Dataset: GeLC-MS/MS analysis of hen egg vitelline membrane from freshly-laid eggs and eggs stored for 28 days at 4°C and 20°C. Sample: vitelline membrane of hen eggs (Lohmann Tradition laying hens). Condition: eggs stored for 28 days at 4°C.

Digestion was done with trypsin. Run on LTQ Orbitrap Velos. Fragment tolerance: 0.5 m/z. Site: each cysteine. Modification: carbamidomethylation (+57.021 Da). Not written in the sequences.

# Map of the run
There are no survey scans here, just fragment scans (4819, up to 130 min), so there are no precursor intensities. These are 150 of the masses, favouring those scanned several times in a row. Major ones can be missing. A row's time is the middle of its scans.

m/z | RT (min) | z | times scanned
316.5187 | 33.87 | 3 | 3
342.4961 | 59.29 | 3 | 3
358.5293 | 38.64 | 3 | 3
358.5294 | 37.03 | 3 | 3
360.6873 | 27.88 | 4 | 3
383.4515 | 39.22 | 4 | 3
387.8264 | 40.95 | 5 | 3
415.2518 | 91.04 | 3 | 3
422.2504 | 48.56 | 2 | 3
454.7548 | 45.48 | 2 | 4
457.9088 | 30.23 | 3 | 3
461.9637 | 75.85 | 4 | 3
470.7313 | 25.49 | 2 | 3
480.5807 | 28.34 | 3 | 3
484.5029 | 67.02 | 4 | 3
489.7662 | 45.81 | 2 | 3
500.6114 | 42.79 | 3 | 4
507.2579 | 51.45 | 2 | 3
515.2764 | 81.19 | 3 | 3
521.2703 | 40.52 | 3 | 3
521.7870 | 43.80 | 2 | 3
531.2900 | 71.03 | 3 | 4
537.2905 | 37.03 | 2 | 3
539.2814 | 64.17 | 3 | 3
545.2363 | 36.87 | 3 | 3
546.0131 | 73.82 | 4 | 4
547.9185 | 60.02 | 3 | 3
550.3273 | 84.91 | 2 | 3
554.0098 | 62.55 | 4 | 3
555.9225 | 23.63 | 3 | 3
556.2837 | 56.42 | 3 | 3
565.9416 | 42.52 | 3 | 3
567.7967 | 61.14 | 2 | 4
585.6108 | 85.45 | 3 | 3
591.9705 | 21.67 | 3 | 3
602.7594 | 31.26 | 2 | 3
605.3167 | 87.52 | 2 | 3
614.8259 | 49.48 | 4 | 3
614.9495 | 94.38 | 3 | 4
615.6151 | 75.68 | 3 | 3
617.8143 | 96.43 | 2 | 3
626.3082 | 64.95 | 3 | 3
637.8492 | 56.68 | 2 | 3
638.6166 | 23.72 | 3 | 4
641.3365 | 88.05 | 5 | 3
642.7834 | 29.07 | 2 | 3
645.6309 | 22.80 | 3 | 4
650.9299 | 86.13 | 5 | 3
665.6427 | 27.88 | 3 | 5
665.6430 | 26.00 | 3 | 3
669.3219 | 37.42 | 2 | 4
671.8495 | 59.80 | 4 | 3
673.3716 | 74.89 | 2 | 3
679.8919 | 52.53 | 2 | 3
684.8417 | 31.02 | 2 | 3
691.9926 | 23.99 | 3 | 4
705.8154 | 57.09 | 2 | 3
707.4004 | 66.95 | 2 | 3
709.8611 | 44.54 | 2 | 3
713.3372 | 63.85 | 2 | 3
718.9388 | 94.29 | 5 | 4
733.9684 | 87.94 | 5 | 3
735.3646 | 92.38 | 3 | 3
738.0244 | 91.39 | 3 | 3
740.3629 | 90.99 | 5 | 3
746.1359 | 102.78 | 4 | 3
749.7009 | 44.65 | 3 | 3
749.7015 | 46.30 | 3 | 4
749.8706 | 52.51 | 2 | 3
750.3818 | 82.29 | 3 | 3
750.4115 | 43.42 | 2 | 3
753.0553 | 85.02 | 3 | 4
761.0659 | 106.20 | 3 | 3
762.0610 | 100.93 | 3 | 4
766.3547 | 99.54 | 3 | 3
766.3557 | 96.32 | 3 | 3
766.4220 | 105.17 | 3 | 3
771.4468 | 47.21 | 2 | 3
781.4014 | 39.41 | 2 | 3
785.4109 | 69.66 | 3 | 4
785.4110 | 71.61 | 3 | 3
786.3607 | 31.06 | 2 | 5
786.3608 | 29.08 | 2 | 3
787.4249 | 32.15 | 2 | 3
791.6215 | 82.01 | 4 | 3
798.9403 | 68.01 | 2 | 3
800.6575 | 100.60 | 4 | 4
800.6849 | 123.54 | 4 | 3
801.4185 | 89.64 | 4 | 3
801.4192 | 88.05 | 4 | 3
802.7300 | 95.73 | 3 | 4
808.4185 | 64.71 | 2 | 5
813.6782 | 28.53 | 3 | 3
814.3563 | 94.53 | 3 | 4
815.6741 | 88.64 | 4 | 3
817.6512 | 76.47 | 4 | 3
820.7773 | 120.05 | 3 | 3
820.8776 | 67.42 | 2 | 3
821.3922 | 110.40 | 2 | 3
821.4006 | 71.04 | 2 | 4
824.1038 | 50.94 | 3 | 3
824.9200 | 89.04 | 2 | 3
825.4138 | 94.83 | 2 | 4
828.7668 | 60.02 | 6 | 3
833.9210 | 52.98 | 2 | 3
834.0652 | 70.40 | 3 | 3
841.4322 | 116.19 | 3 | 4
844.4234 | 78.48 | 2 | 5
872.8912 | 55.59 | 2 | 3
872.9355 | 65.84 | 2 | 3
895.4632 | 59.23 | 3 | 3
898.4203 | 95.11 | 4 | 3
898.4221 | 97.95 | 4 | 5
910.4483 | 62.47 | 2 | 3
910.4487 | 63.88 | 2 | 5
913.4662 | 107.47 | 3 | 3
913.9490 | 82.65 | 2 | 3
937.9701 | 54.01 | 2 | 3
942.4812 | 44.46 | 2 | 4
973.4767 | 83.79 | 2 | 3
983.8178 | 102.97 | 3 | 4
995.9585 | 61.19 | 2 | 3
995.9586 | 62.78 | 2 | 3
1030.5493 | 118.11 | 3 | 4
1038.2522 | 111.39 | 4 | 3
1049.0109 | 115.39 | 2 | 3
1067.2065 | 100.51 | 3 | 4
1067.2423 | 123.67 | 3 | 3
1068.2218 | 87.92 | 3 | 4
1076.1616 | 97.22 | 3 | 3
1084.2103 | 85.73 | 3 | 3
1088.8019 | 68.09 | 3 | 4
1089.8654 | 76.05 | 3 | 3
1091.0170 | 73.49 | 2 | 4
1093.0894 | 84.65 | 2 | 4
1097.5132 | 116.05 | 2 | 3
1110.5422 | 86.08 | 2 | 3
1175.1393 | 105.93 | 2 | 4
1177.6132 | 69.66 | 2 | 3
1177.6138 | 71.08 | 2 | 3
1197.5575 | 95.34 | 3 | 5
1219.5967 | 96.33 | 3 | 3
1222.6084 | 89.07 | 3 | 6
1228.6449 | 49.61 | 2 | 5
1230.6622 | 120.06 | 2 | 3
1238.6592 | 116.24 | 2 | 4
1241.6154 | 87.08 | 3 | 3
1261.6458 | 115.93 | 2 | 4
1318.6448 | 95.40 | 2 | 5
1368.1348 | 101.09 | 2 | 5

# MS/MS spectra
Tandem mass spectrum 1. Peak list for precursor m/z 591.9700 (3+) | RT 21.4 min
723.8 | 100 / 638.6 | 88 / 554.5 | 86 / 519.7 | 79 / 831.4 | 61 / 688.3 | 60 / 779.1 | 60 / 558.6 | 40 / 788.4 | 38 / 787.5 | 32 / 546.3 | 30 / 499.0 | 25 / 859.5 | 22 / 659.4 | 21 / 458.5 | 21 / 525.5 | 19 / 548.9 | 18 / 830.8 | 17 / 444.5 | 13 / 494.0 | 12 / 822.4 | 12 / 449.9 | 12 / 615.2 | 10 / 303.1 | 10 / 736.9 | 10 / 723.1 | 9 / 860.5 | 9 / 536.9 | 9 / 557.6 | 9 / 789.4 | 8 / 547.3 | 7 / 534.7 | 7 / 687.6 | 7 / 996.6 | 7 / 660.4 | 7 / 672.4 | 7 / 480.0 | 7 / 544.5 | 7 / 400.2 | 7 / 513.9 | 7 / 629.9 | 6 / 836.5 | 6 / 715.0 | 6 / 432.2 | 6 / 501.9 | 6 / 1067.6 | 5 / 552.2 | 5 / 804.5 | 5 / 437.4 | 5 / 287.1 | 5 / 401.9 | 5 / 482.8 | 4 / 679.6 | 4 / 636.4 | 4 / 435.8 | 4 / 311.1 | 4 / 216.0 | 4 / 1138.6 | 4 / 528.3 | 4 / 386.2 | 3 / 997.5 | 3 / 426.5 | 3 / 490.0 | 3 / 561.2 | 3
Leading candidate: ISQAVHAAHAEINEAGR - 99%
Source protein: Ovalbumin (SERPINB14, P01012)
Fragment matches:
723.8,y14 2+
638.6,y12 2+
554.5,y16 3+
688.3,y13 2+
558.6,b11 2+
788.4,y7
787.5,y15 2+
546.3,y5
499.0,y9 2+
859.5,y8
659.4,y6
458.5,b9 2+
525.5,y15 3+ or y10-H2O 2+
830.8,y16 2+
494.0,b10 2+
822.4,y16-NH3 2+ or y16-H2O 2+
615.2,b12 2+
303.1,y3
860.5,y8 13C
789.4,y7 13C
547.3,y5 13C
996.6,y9
660.4,y6 13C
400.2,b4
432.2,y4
1067.6,y10
636.4,b6
311.1,b3-H2O
1138.6,y11
997.5,y9 13C

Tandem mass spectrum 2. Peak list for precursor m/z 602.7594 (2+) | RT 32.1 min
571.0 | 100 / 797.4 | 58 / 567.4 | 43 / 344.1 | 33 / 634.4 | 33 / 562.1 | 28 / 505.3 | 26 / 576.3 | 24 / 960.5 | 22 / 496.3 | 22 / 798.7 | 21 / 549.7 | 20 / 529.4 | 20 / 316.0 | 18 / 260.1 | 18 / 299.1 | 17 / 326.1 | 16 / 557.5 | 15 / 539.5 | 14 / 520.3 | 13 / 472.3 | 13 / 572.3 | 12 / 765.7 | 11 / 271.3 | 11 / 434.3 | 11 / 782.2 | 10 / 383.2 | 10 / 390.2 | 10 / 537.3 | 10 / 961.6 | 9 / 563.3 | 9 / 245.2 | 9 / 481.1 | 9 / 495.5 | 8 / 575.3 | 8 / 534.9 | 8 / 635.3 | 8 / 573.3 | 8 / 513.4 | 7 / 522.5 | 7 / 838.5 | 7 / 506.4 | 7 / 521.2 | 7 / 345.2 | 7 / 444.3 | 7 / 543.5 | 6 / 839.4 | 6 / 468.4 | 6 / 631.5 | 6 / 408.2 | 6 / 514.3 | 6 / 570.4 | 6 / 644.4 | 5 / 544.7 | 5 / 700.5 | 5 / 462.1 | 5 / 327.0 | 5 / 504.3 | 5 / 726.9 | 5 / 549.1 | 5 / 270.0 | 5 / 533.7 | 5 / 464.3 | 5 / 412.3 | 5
Leading candidate: M[Oxidation]PYYEACVR - 99%
Source protein: Mucin-6 (MUC6, F1NBL0)
Fragment matches:
797.4,y6
634.4,y5
505.3,y4
960.5,y7
529.4,y8 2+
434.3,y3
390.2,b3-H2O
961.6,y7 13C
245.2,b2
635.3,y5 13C
506.4,y4 13C
408.2,b3

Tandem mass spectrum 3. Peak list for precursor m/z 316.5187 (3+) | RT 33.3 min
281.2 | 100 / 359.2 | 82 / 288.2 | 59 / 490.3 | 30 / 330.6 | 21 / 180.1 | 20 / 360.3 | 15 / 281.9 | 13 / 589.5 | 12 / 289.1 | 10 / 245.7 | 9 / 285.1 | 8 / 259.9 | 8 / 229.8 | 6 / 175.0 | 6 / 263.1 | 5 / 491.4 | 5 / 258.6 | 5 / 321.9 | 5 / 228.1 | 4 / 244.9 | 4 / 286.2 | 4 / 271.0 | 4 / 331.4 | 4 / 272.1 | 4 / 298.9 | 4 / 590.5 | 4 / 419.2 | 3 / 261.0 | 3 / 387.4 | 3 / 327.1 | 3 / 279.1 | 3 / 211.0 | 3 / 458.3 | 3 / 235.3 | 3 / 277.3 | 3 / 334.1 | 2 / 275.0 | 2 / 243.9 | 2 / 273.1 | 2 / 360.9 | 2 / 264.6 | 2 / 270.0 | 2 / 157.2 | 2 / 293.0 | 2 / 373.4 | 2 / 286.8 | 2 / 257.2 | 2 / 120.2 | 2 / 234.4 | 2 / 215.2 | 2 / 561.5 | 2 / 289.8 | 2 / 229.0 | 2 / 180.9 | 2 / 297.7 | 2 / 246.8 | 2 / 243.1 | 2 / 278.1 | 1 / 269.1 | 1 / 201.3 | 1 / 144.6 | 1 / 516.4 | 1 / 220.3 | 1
Leading candidate: ARFDVALR - 98%
Source protein: Long intergenic non-protein coding RNA 954 (LINC00954, A0A8V0XAA5)
Fragment matches:
359.2,y3
288.2,y2
490.3,b4
330.6,b6 2+
180.1,y3 2+
360.3,y3 13C
245.7,b4 2+
229.8,y4 2+
175.0,y1
491.4,b4 13C
228.1,b2
458.3,y4

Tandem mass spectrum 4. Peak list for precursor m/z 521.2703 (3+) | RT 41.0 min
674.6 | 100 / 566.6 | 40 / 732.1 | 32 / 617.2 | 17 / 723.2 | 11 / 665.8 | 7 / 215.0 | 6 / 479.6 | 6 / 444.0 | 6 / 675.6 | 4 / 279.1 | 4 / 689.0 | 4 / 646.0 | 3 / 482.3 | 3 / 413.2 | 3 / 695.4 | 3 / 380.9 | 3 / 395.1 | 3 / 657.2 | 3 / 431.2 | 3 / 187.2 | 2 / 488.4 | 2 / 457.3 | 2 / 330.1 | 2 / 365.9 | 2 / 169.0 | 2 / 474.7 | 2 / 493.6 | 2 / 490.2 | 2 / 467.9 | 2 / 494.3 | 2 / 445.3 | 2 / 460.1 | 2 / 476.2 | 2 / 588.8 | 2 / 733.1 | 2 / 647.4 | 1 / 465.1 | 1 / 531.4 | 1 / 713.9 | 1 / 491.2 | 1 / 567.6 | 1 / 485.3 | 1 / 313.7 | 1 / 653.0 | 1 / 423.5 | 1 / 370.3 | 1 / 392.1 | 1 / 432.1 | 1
Leading candidate: VDDTSSAFITPRPR - 99%
Source protein: Zona pellucida sperm-binding protein 3 (ZP3, P79762)
Fragment matches:
674.6,y12 2+
566.6,y10 2+
732.1,y13 2+
617.2,y11 2+
723.2,y13-H2O 2+ or y13-NH3 2+
215.0,b2
646.0,b12 2+
431.2,b4
187.2,a2
330.1,b3
432.1,b4 13C

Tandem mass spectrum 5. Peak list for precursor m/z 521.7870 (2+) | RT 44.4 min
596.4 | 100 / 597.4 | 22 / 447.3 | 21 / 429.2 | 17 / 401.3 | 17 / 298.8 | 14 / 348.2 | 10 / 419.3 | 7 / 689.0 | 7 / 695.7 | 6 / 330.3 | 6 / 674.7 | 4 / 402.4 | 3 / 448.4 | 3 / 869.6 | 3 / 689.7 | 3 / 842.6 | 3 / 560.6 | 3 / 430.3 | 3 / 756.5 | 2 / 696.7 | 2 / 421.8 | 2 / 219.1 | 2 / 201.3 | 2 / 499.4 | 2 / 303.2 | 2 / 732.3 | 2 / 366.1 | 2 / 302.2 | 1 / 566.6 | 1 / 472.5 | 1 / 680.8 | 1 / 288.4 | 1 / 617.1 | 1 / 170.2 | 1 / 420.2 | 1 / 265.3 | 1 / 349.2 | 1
Leading candidate: EAFVPPVQR - 99%
Source protein: Clusterin (CLU, A0A8V0Y0J2)
Fragment matches:
596.4,y5
597.4,y5 13C
447.3,b4
429.2,b4-H2O
298.8,y5 2+
348.2,b3
419.3,a4
330.3,b3-H2O
402.4,y3
448.4,b4 13C
842.6,y7
430.3,b4-H2O 13C

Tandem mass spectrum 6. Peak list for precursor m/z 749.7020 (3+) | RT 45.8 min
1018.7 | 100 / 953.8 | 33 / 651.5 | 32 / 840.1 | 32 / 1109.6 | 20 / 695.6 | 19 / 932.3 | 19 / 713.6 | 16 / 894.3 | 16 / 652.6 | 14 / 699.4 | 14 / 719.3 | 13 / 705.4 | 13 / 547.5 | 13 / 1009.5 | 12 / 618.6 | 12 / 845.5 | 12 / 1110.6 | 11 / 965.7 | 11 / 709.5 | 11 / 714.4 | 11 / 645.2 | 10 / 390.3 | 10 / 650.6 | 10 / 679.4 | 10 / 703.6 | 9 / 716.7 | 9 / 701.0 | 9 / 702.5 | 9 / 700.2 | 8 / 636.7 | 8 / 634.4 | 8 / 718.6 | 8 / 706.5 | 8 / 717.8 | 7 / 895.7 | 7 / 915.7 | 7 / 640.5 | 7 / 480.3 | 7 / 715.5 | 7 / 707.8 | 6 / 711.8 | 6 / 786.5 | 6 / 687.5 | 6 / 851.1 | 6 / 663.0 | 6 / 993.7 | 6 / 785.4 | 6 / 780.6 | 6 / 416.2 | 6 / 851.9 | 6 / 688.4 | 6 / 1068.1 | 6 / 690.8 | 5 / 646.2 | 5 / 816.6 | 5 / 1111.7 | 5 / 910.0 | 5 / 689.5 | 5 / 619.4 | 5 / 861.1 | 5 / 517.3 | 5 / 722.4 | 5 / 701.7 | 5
Leading candidate: IVEGECGLTGKEEVQAEVGSR - 90%
Source protein: Polymeric immunoglobulin receptor (PIGR, A0A8V1ACV0)
Fragment matches:
953.8,y18 2+
695.6,y13 2+
547.5,y5
618.6,y6
845.5,y8
645.2,y12 2+
679.4,y19 3+
915.7,b17 2+
851.1,b16 2+
993.7,b19 2+
780.6,y15 2+
619.4,y6 13C

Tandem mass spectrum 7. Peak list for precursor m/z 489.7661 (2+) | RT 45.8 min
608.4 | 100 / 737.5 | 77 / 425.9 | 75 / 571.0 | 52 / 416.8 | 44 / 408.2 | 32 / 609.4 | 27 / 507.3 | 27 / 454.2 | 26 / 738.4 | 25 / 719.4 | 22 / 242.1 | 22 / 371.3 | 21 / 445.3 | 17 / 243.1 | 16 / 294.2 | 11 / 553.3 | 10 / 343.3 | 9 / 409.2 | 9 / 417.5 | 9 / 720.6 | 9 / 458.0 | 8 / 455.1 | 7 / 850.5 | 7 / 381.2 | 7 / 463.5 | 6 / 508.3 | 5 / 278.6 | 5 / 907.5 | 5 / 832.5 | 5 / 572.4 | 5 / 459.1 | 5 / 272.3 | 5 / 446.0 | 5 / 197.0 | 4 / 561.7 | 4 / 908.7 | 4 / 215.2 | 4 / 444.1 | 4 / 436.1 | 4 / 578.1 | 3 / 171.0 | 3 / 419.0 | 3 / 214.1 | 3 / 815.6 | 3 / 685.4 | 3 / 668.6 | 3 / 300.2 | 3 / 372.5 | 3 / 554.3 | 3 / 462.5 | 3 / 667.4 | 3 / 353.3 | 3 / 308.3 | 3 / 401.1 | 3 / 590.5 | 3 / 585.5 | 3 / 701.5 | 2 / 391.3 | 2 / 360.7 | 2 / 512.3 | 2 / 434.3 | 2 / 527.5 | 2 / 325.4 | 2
Leading candidate: AGLETVNFK - 99%
Source protein: Ovalbumin-related protein X (SERPINB14C) (OVALX, A0A8V0YAS0)
Fragment matches:
608.4,y5
737.5,y6
425.9,y7 2+
416.8,y7-H2O 2+
408.2,y3
609.4,y5 13C
507.3,y4
454.2,b5-H2O or y8 2+
738.4,y6 13C
719.4,y6-H2O
242.1,b3
371.3,b4
445.3,y8-H2O 2+
294.2,y2
553.3,b6-H2O
409.2,y3 13C
720.6,y6-H2O 13C
850.5,y7
508.3,y4 13C
907.5,y8
214.1,a3
685.4,b7
372.5,b4 13C
554.3,b6-H2O 13C
667.4,b7-H2O
391.3,y3-NH3

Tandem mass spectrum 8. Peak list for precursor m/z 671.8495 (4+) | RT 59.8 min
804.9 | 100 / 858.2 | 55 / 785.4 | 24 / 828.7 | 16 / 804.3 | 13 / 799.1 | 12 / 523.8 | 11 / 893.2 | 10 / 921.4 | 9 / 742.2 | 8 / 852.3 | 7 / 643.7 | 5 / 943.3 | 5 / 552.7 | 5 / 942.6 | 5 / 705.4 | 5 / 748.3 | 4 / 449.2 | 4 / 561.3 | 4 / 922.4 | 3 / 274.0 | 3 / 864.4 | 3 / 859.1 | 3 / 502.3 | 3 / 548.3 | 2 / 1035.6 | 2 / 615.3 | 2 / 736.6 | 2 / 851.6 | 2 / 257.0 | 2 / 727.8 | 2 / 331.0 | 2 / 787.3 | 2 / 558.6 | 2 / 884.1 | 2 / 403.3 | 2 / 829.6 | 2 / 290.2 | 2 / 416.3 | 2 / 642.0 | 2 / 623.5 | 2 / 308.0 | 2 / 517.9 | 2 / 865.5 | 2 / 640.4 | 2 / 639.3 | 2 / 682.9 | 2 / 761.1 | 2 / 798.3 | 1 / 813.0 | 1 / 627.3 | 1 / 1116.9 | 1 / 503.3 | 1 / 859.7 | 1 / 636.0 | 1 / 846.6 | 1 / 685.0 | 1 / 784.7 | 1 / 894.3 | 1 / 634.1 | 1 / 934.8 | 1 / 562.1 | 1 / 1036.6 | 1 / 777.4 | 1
Leading candidate: ICGLQTKVESPQGLRDDTALNNVR - 99%
Source protein: Vitelline membrane outer layer protein 1 (VMO1, P41366)
Fragment matches:
858.2,y23 3+
785.4,y14 2+ or y21 3+
828.7,y15 2+
804.3,y22 3+ or b22 3+
523.8,y14 3+
893.2,y16 2+
742.2,y20-NH3 3+ or y20-H2O 3+
643.7,y11 2+
552.7,y15 3+
942.6,y17 2+
502.3,y4
1035.6,b19 2+
615.3,y5
736.6,y13 2+
331.0,b3
787.3,y7

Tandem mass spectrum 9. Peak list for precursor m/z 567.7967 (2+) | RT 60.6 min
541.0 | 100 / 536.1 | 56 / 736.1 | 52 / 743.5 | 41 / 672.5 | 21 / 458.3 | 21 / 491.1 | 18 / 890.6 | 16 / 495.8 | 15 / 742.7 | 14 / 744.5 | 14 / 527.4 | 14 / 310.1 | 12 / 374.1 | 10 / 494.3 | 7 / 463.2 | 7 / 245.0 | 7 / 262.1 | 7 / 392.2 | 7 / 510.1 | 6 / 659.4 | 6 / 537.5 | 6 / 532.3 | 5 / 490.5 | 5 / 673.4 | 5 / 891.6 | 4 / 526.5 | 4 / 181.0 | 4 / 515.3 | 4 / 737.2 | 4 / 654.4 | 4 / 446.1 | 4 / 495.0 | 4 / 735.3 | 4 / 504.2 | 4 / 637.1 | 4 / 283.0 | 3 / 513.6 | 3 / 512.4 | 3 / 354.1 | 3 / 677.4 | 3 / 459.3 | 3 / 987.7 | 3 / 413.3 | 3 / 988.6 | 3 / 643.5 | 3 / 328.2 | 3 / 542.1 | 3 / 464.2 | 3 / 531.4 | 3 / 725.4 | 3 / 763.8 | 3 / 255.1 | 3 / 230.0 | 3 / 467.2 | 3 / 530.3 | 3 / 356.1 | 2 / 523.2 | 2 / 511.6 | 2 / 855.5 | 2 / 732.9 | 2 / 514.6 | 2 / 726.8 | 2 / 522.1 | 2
Leading candidate: M[Oxidation]PFALTPVDK - 99%
Source protein: Uromodulin (UMOD, A0A8V0ZX78)
Fragment matches:
743.5,y7
672.5,y6
458.3,y4
890.6,y8
744.5,y7 13C
374.1,b3-H2O
463.2,b4
262.1,y2
392.2,b3
659.4,b6-H2O
673.4,y6 13C
891.6,y8 13C
654.4,y6-H2O
677.4,b6
459.3,y4 13C
987.7,y9
464.2,b4 13C
725.4,y7-H2O
855.5,b8-H2O

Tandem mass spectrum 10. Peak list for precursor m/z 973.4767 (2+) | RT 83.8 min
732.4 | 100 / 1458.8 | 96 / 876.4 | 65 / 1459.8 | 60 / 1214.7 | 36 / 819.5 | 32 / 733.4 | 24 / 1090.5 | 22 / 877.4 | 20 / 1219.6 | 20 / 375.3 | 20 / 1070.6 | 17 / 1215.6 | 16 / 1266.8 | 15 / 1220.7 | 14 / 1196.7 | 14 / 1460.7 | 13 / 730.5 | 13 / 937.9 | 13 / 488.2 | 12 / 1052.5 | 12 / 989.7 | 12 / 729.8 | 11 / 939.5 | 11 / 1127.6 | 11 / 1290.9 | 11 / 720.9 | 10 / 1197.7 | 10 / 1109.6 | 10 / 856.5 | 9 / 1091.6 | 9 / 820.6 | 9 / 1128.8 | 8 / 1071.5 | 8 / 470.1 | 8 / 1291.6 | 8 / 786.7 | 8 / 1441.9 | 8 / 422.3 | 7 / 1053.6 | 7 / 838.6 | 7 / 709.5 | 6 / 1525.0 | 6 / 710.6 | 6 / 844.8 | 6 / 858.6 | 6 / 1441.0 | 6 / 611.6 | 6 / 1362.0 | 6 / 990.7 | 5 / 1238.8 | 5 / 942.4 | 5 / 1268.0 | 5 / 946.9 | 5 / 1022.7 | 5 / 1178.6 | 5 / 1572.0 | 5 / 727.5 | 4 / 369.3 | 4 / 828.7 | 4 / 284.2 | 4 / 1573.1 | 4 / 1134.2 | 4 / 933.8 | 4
Leading candidate: TCLLPAAETLGSPGGVSCR - 99%
Source protein: WAP four-disulfide core domain 2 (WFDC2, A0A8V0YTD7)
Fragment matches:
732.4,y7
1458.8,y15
876.4,y9
1459.8,y15 13C
1214.7,b12
819.5,y8
733.4,y7 13C
1090.5,y11
877.4,y9 13C
1219.6,y12
375.3,b3
1070.6,b10
1215.6,b12 13C
1220.7,y12 13C
1196.7,b12-H2O
488.2,b4
1052.5,b10-H2O
989.7,y10
729.8,y15 2+
939.5,b9-H2O
1127.6,b11
720.9,y15-H2O 2+
1197.7,b12-H2O 13C
1109.6,b11-H2O
856.5,b8
1091.6,y11 13C
820.6,y8 13C
1071.5,b10 13C
470.1,b4-H2O
422.3,y3
838.6,b8-H2O
709.5,b7-H2O
990.7,y10 13C
727.5,b7

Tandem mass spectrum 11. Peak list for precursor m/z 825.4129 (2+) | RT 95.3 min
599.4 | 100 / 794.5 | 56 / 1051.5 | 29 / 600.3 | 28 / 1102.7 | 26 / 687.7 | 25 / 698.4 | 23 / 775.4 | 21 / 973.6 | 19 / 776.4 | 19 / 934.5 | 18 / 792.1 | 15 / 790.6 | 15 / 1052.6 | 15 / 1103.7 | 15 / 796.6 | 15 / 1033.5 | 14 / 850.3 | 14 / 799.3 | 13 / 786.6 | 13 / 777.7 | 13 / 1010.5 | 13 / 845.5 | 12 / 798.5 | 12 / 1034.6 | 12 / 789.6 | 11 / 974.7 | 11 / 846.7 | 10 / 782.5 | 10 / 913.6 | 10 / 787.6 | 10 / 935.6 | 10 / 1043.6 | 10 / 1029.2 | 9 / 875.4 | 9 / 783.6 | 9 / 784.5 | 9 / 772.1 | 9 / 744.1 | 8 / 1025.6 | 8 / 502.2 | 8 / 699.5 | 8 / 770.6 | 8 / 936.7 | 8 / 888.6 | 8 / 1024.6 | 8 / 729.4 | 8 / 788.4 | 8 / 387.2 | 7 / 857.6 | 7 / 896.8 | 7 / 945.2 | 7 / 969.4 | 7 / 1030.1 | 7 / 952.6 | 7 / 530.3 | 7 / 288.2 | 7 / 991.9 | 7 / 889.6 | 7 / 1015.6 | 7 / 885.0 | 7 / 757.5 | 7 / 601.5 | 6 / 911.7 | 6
Leading candidate: EFTGLEQM[Oxidation]VPDVIR - 99%
Source protein: Cochlin (COCH, O42163)
Fragment matches:
599.4,y5
1051.5,b9
600.3,y5 13C
1102.7,y9
687.7,y12 2+
698.4,y6
973.6,y8
934.5,b8-H2O
1052.6,b9 13C
1103.7,y9 13C
1033.5,b9-H2O
845.5,y7
1034.6,b9-H2O 13C
974.7,y8 13C
935.6,b8-H2O 13C
699.5,y6 13C
387.2,y3
952.6,b8
530.3,b5-H2O
288.2,y2

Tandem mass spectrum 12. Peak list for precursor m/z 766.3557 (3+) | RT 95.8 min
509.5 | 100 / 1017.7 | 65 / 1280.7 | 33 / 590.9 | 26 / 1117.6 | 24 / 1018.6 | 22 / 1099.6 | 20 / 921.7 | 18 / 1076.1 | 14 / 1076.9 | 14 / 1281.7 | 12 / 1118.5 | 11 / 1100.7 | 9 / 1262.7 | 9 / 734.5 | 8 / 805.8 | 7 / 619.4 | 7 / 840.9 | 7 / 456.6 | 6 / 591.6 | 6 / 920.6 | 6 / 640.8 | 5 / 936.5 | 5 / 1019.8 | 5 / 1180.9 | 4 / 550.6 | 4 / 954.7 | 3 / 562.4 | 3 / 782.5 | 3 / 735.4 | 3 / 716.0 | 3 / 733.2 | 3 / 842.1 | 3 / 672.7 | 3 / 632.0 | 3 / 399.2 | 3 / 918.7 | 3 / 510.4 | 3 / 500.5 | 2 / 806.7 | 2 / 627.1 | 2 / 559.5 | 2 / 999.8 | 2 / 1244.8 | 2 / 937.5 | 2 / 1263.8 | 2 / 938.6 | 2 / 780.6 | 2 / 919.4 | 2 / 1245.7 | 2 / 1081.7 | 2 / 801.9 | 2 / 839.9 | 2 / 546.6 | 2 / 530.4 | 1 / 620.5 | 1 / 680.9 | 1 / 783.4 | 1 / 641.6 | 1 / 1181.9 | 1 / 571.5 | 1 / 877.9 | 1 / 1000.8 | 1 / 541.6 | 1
Leading candidate: IATDESYSSYYPDADYPLVK - 99%
Source protein: Zona pellucida glycoprotein 1 (ZP1, A0A8V0Z7G6)
Fragment matches:
509.5,y9 2+
1017.7,y9
1280.7,b11
590.9,y10 2+
1117.6,b10
1018.6,y9 13C
1099.6,b10-H2O
921.7,b16 2+
1076.1,b19 2+
1281.7,b11 13C
1118.5,b10 13C
1100.7,b10-H2O 13C
1262.7,b11-H2O
734.5,y6
619.4,y5
456.6,y4
920.6,y8
640.8,b11 2+
936.5,b9-H2O
1180.9,y10
954.7,b9
782.5,b14 2+
735.4,y6 13C
716.0,y12 2+
672.7,y11 2+
632.0,b11-H2O 2+
559.5,b10 2+
937.5,b9-H2O 13C
1263.8,b11-H2O 13C
530.4,b5
620.5,y5 13C
1181.9,y10 13C

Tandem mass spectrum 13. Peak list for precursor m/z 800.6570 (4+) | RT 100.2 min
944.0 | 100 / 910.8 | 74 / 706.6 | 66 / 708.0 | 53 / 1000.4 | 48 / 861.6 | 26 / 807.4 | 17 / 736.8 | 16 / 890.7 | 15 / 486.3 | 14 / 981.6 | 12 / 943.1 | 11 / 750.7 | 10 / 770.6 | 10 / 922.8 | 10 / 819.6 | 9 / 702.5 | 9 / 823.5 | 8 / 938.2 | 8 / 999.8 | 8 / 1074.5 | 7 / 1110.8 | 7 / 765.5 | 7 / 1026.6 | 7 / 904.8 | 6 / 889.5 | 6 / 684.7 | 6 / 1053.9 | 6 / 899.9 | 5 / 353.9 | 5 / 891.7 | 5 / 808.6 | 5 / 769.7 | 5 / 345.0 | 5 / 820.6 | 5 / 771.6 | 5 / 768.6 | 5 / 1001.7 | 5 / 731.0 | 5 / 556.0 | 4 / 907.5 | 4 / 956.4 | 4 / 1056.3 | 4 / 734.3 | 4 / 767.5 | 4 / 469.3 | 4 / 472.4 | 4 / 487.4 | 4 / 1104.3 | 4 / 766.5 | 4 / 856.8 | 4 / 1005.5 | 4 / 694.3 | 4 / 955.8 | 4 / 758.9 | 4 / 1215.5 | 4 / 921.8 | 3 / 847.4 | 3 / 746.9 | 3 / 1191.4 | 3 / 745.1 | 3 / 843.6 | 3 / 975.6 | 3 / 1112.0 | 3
Leading candidate: TTGIVM[Oxidation]DSGDGVTHTVPIYEGYALPHAILR - 99%
Source protein: Actin, cytoplasmic 2 (ACTG1, Q5ZMQ2) (or a close relative)
Fragment matches:
706.6,y6
807.4,y14 2+
736.8,y20 3+
890.7,y8
819.6,y7
1110.8,y10
891.7,y8 13C
820.6,y7 13C
734.3,b7
1104.3,y20 2+
856.8,y15 2+
1191.4,b23 2+
745.1,b15 2+

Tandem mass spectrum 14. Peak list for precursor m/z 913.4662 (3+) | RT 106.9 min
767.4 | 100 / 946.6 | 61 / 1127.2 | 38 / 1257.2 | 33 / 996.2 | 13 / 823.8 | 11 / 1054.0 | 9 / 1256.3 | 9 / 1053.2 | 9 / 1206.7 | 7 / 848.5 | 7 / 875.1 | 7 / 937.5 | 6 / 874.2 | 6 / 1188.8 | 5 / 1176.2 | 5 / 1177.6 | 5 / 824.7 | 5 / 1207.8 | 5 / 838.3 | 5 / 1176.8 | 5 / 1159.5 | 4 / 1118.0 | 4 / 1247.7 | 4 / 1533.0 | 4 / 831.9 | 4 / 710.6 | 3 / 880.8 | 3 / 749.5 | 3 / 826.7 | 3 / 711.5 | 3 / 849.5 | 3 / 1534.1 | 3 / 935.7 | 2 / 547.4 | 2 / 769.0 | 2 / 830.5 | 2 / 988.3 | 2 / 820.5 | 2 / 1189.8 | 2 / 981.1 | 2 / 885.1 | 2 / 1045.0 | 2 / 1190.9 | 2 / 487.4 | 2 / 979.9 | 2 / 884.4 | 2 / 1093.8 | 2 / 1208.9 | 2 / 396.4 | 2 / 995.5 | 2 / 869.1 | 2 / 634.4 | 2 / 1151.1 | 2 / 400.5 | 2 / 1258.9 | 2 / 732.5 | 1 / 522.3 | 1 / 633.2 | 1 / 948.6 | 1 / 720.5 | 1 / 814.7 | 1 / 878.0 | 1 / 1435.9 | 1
Leading candidate: VQCVFDVSGTLPPEEASLVYFPKR - 99%
Source protein: Olfactomedin-like protein 3 (OLFML3, Q25C36)
Fragment matches:
767.4,y13 2+
823.8,y14 2+
1256.3,y22 2+
1053.2,y19 2+
1206.7,b11
848.5,b7
874.2,y15 2+
1188.8,b11-H2O
1176.2,y21 2+
1207.8,b11 13C
1533.0,y13
710.6,y5
749.5,b6
849.5,b7 13C
1534.1,y13 13C
935.7,b8
547.4,y4
820.5,a7
1189.8,b11-H2O 13C

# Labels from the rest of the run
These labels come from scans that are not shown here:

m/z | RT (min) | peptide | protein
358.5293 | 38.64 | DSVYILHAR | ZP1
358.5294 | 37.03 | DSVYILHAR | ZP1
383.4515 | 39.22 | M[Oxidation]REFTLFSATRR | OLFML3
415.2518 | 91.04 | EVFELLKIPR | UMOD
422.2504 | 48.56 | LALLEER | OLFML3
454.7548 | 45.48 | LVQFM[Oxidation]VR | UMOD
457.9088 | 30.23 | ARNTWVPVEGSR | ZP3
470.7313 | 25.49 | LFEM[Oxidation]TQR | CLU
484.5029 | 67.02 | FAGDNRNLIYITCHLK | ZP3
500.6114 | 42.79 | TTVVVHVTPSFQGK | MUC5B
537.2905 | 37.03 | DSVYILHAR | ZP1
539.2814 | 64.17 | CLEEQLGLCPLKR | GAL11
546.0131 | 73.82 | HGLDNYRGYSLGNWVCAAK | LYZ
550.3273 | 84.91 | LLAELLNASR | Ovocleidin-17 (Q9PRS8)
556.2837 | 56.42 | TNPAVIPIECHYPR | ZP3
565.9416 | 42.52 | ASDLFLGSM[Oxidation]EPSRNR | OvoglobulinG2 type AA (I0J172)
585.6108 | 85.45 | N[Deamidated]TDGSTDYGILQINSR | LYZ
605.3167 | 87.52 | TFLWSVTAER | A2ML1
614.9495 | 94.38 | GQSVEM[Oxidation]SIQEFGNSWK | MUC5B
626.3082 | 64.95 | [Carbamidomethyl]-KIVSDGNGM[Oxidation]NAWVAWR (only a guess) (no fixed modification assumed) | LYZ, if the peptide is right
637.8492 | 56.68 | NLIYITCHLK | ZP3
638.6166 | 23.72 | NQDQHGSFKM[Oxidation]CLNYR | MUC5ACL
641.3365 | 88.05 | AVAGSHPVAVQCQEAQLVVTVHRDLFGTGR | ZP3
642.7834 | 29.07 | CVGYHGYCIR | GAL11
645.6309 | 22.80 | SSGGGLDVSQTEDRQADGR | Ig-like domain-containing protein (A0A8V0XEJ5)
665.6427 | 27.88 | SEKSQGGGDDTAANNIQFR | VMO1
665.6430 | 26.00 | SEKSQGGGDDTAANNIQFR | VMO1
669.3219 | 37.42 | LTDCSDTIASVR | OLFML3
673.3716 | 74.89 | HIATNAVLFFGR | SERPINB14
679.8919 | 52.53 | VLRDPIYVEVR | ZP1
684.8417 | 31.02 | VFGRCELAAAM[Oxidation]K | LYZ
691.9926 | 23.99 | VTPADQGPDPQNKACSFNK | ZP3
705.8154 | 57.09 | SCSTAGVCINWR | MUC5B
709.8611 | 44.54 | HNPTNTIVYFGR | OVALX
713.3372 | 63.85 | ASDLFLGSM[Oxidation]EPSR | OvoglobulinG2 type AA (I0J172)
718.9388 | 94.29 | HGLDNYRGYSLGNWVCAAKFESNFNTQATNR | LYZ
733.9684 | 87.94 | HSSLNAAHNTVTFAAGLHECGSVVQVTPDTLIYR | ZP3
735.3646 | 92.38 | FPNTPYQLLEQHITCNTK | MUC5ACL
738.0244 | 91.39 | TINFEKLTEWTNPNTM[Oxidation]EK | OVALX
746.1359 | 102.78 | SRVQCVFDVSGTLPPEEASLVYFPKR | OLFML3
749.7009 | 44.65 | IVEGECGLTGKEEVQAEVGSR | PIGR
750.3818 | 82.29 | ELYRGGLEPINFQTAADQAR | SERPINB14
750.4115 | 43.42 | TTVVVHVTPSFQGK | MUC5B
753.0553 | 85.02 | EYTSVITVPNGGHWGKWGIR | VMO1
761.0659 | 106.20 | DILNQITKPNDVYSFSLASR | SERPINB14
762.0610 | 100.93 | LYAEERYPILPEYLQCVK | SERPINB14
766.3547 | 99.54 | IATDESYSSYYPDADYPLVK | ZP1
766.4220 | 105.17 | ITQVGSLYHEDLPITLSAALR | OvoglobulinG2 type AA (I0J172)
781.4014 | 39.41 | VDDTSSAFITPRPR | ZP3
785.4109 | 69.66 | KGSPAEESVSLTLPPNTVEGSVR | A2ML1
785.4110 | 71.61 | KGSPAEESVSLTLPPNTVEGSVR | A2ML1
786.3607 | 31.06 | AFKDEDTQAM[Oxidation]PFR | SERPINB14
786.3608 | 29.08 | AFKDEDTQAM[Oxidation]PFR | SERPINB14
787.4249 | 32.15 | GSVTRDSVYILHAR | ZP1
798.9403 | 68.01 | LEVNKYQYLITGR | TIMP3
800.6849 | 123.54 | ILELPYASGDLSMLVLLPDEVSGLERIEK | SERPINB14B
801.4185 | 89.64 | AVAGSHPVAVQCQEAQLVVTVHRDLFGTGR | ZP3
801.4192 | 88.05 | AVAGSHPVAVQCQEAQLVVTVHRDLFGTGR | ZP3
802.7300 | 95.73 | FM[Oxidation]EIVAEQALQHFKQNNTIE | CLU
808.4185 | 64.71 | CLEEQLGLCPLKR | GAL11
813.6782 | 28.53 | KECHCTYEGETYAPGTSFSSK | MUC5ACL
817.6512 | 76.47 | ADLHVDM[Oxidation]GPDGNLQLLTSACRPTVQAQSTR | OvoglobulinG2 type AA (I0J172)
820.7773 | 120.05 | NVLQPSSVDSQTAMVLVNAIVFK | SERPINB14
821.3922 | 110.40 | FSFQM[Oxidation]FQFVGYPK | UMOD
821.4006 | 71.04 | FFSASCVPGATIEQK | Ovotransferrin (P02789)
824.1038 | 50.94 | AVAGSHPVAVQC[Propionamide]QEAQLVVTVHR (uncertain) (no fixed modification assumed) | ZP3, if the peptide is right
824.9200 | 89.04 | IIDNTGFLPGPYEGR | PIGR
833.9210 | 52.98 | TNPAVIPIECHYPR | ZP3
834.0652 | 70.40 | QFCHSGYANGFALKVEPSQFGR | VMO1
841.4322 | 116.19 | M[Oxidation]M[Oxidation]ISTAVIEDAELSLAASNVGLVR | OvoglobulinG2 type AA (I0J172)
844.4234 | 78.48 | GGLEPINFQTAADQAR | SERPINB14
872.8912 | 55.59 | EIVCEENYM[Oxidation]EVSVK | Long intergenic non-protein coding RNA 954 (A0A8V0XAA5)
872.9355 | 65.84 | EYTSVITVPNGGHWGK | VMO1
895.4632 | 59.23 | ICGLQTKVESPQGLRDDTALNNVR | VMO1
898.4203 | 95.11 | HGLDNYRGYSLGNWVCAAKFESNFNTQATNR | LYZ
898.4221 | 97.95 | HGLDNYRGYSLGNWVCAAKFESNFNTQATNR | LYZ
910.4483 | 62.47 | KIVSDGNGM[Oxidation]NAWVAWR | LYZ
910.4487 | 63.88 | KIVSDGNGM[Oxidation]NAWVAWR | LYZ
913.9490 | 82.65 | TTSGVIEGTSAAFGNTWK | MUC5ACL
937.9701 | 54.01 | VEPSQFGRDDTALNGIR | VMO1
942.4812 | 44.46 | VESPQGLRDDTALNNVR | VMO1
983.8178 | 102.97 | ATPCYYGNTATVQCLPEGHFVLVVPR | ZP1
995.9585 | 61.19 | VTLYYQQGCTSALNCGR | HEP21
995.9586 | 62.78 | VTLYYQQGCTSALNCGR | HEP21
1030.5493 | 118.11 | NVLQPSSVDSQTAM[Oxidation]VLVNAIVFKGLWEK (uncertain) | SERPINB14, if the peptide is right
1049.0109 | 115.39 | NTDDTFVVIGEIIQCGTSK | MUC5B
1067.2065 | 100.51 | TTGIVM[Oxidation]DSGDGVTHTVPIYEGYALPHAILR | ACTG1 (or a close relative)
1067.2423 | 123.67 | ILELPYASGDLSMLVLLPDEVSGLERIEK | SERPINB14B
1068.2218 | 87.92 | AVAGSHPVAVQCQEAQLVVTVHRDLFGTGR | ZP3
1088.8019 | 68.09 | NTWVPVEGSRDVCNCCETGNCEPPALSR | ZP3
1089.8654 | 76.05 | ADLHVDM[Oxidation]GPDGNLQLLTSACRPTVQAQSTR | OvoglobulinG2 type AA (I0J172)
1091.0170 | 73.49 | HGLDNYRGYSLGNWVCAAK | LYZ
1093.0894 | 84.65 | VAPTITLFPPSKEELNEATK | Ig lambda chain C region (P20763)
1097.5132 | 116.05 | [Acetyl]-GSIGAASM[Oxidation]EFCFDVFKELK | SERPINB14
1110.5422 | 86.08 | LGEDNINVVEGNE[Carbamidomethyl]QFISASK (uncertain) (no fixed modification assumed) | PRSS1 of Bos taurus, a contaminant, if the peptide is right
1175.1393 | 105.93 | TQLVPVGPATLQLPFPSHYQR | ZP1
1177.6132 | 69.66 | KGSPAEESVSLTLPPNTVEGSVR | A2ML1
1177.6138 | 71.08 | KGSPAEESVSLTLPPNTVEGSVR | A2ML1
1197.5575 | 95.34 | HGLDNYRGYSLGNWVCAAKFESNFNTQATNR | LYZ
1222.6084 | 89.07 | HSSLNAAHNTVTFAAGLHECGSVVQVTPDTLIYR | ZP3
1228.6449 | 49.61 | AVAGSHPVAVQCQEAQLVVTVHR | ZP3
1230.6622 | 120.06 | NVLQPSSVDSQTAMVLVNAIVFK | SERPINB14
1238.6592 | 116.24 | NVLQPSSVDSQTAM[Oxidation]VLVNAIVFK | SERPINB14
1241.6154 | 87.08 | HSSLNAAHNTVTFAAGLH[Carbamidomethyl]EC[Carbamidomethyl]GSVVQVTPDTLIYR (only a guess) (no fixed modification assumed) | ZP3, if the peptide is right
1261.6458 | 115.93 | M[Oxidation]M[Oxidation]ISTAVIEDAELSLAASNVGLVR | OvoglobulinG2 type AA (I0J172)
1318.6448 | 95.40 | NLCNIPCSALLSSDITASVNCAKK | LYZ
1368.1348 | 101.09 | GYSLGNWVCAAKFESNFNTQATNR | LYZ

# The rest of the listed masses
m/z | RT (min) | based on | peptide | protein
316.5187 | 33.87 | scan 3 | ARFDVALR | Long intergenic non-protein coding RNA 954 (A0A8V0XAA5)
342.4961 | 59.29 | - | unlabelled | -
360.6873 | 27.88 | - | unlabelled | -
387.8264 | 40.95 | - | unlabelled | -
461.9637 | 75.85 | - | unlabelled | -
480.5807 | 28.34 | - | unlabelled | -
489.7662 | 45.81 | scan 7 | AGLETVNFK | OVALX
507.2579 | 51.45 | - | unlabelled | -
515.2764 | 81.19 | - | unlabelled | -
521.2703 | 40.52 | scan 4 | VDDTSSAFITPRPR | ZP3
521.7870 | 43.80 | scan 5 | EAFVPPVQR | CLU
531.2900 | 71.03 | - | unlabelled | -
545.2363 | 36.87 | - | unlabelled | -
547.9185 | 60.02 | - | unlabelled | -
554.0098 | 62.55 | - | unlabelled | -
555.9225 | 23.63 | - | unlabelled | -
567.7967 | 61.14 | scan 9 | M[Oxidation]PFALTPVDK | UMOD
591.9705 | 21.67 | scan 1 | ISQAVHAAHAEINEAGR | SERPINB14
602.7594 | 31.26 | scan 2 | M[Oxidation]PYYEACVR | MUC6
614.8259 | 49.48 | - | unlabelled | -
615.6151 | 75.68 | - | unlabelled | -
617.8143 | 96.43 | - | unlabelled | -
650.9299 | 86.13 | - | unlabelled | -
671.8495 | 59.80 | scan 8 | ICGLQTKVESPQGLRDDTALNNVR | VMO1
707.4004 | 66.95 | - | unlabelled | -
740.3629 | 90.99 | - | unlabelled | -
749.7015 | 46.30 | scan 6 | IVEGECGLTGKEEVQAEVGSR | PIGR
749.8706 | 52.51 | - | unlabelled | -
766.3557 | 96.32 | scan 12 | IATDESYSSYYPDADYPLVK | ZP1
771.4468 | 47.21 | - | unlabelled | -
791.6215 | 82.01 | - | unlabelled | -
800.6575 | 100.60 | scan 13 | TTGIVM[Oxidation]DSGDGVTHTVPIYEGYALPHAILR | ACTG1 (or a close relative)
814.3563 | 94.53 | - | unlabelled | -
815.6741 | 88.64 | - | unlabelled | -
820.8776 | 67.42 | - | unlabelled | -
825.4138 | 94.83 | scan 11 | EFTGLEQM[Oxidation]VPDVIR | COCH
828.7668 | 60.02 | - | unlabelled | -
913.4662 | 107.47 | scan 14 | VQCVFDVSGTLPPEEASLVYFPKR | OLFML3
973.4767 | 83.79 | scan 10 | TCLLPAAETLGSPGGVSCR | WFDC2
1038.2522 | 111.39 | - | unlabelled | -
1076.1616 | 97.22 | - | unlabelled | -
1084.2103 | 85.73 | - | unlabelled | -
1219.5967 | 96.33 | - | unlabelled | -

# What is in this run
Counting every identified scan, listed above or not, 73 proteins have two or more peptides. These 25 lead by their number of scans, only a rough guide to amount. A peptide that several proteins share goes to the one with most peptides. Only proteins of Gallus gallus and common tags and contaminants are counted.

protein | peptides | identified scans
Lysozyme C (LYZ, P00698) | 35 | 500
Zona pellucida sperm-binding protein 3 (ZP3, P79762) | 30 | 350
Zona pellucida glycoprotein 1 (ZP1, A0A8V0Z7G6) | 22 | 262
Ovalbumin (SERPINB14, P01012) | 28 | 147
Vitelline membrane outer layer protein 1 (VMO1, P41366) | 21 | 121
Mucin-5B (MUC5B, Q98UI9) | 51 | 112
VWFD domain-containing protein (MUC5ACL, A0A8V0ZNE4) | 47 | 105
Alpha-2-macroglobulin like 1 (A2ML1, A0A8V0ZQ48) | 40 | 87
Vitellogenin-2 (VTG2, P02845) | 37 | 72
OvoglobulinG2 type AA (G2, I0J172) | 17 | 66
Slit homolog 2 protein (SLIT2, A0A8V0Y6V4) | 36 | 64
Olfactomedin-like protein 3 (OLFML3, Q25C36) | 26 | 62
Ovalbumin-related protein X (SERPINB14C) (OVALX, A0A8V0YAS0) | 16 | 51
Ovotransferrin (P02789) | 29 | 47
Uromodulin (UMOD, A0A8V0ZX78) | 8 | 45
Clusterin (CLU, A0A8V0Y0J2) | 18 | 39
Mucin-6 (MUC6, F1NBL0) | 27 | 38
Actin, cytoplasmic 2 (ACTG1, Q5ZMQ2) | 13 | 37
Gallinacin-11 (GAL11, Q6IV20) | 9 | 31
Vitellogenin-1 (VTG1, P87498) | 23 | 30
Polymeric immunoglobulin receptor (PIGR, A0A8V1ACV0) | 8 | 28
WAP four-disulfide core domain 2 (WFDC2, A0A8V0YTD7) | 13 | 24
Apolipoprotein B (APOB, A0A8V0XV56) | 18 | 22
Metalloproteinase inhibitor 3 (TIMP3, P26652) | 11 | 20
Long intergenic non-protein coding RNA 954 (LINC00954, A0A8V0XAA5) | 11 | 19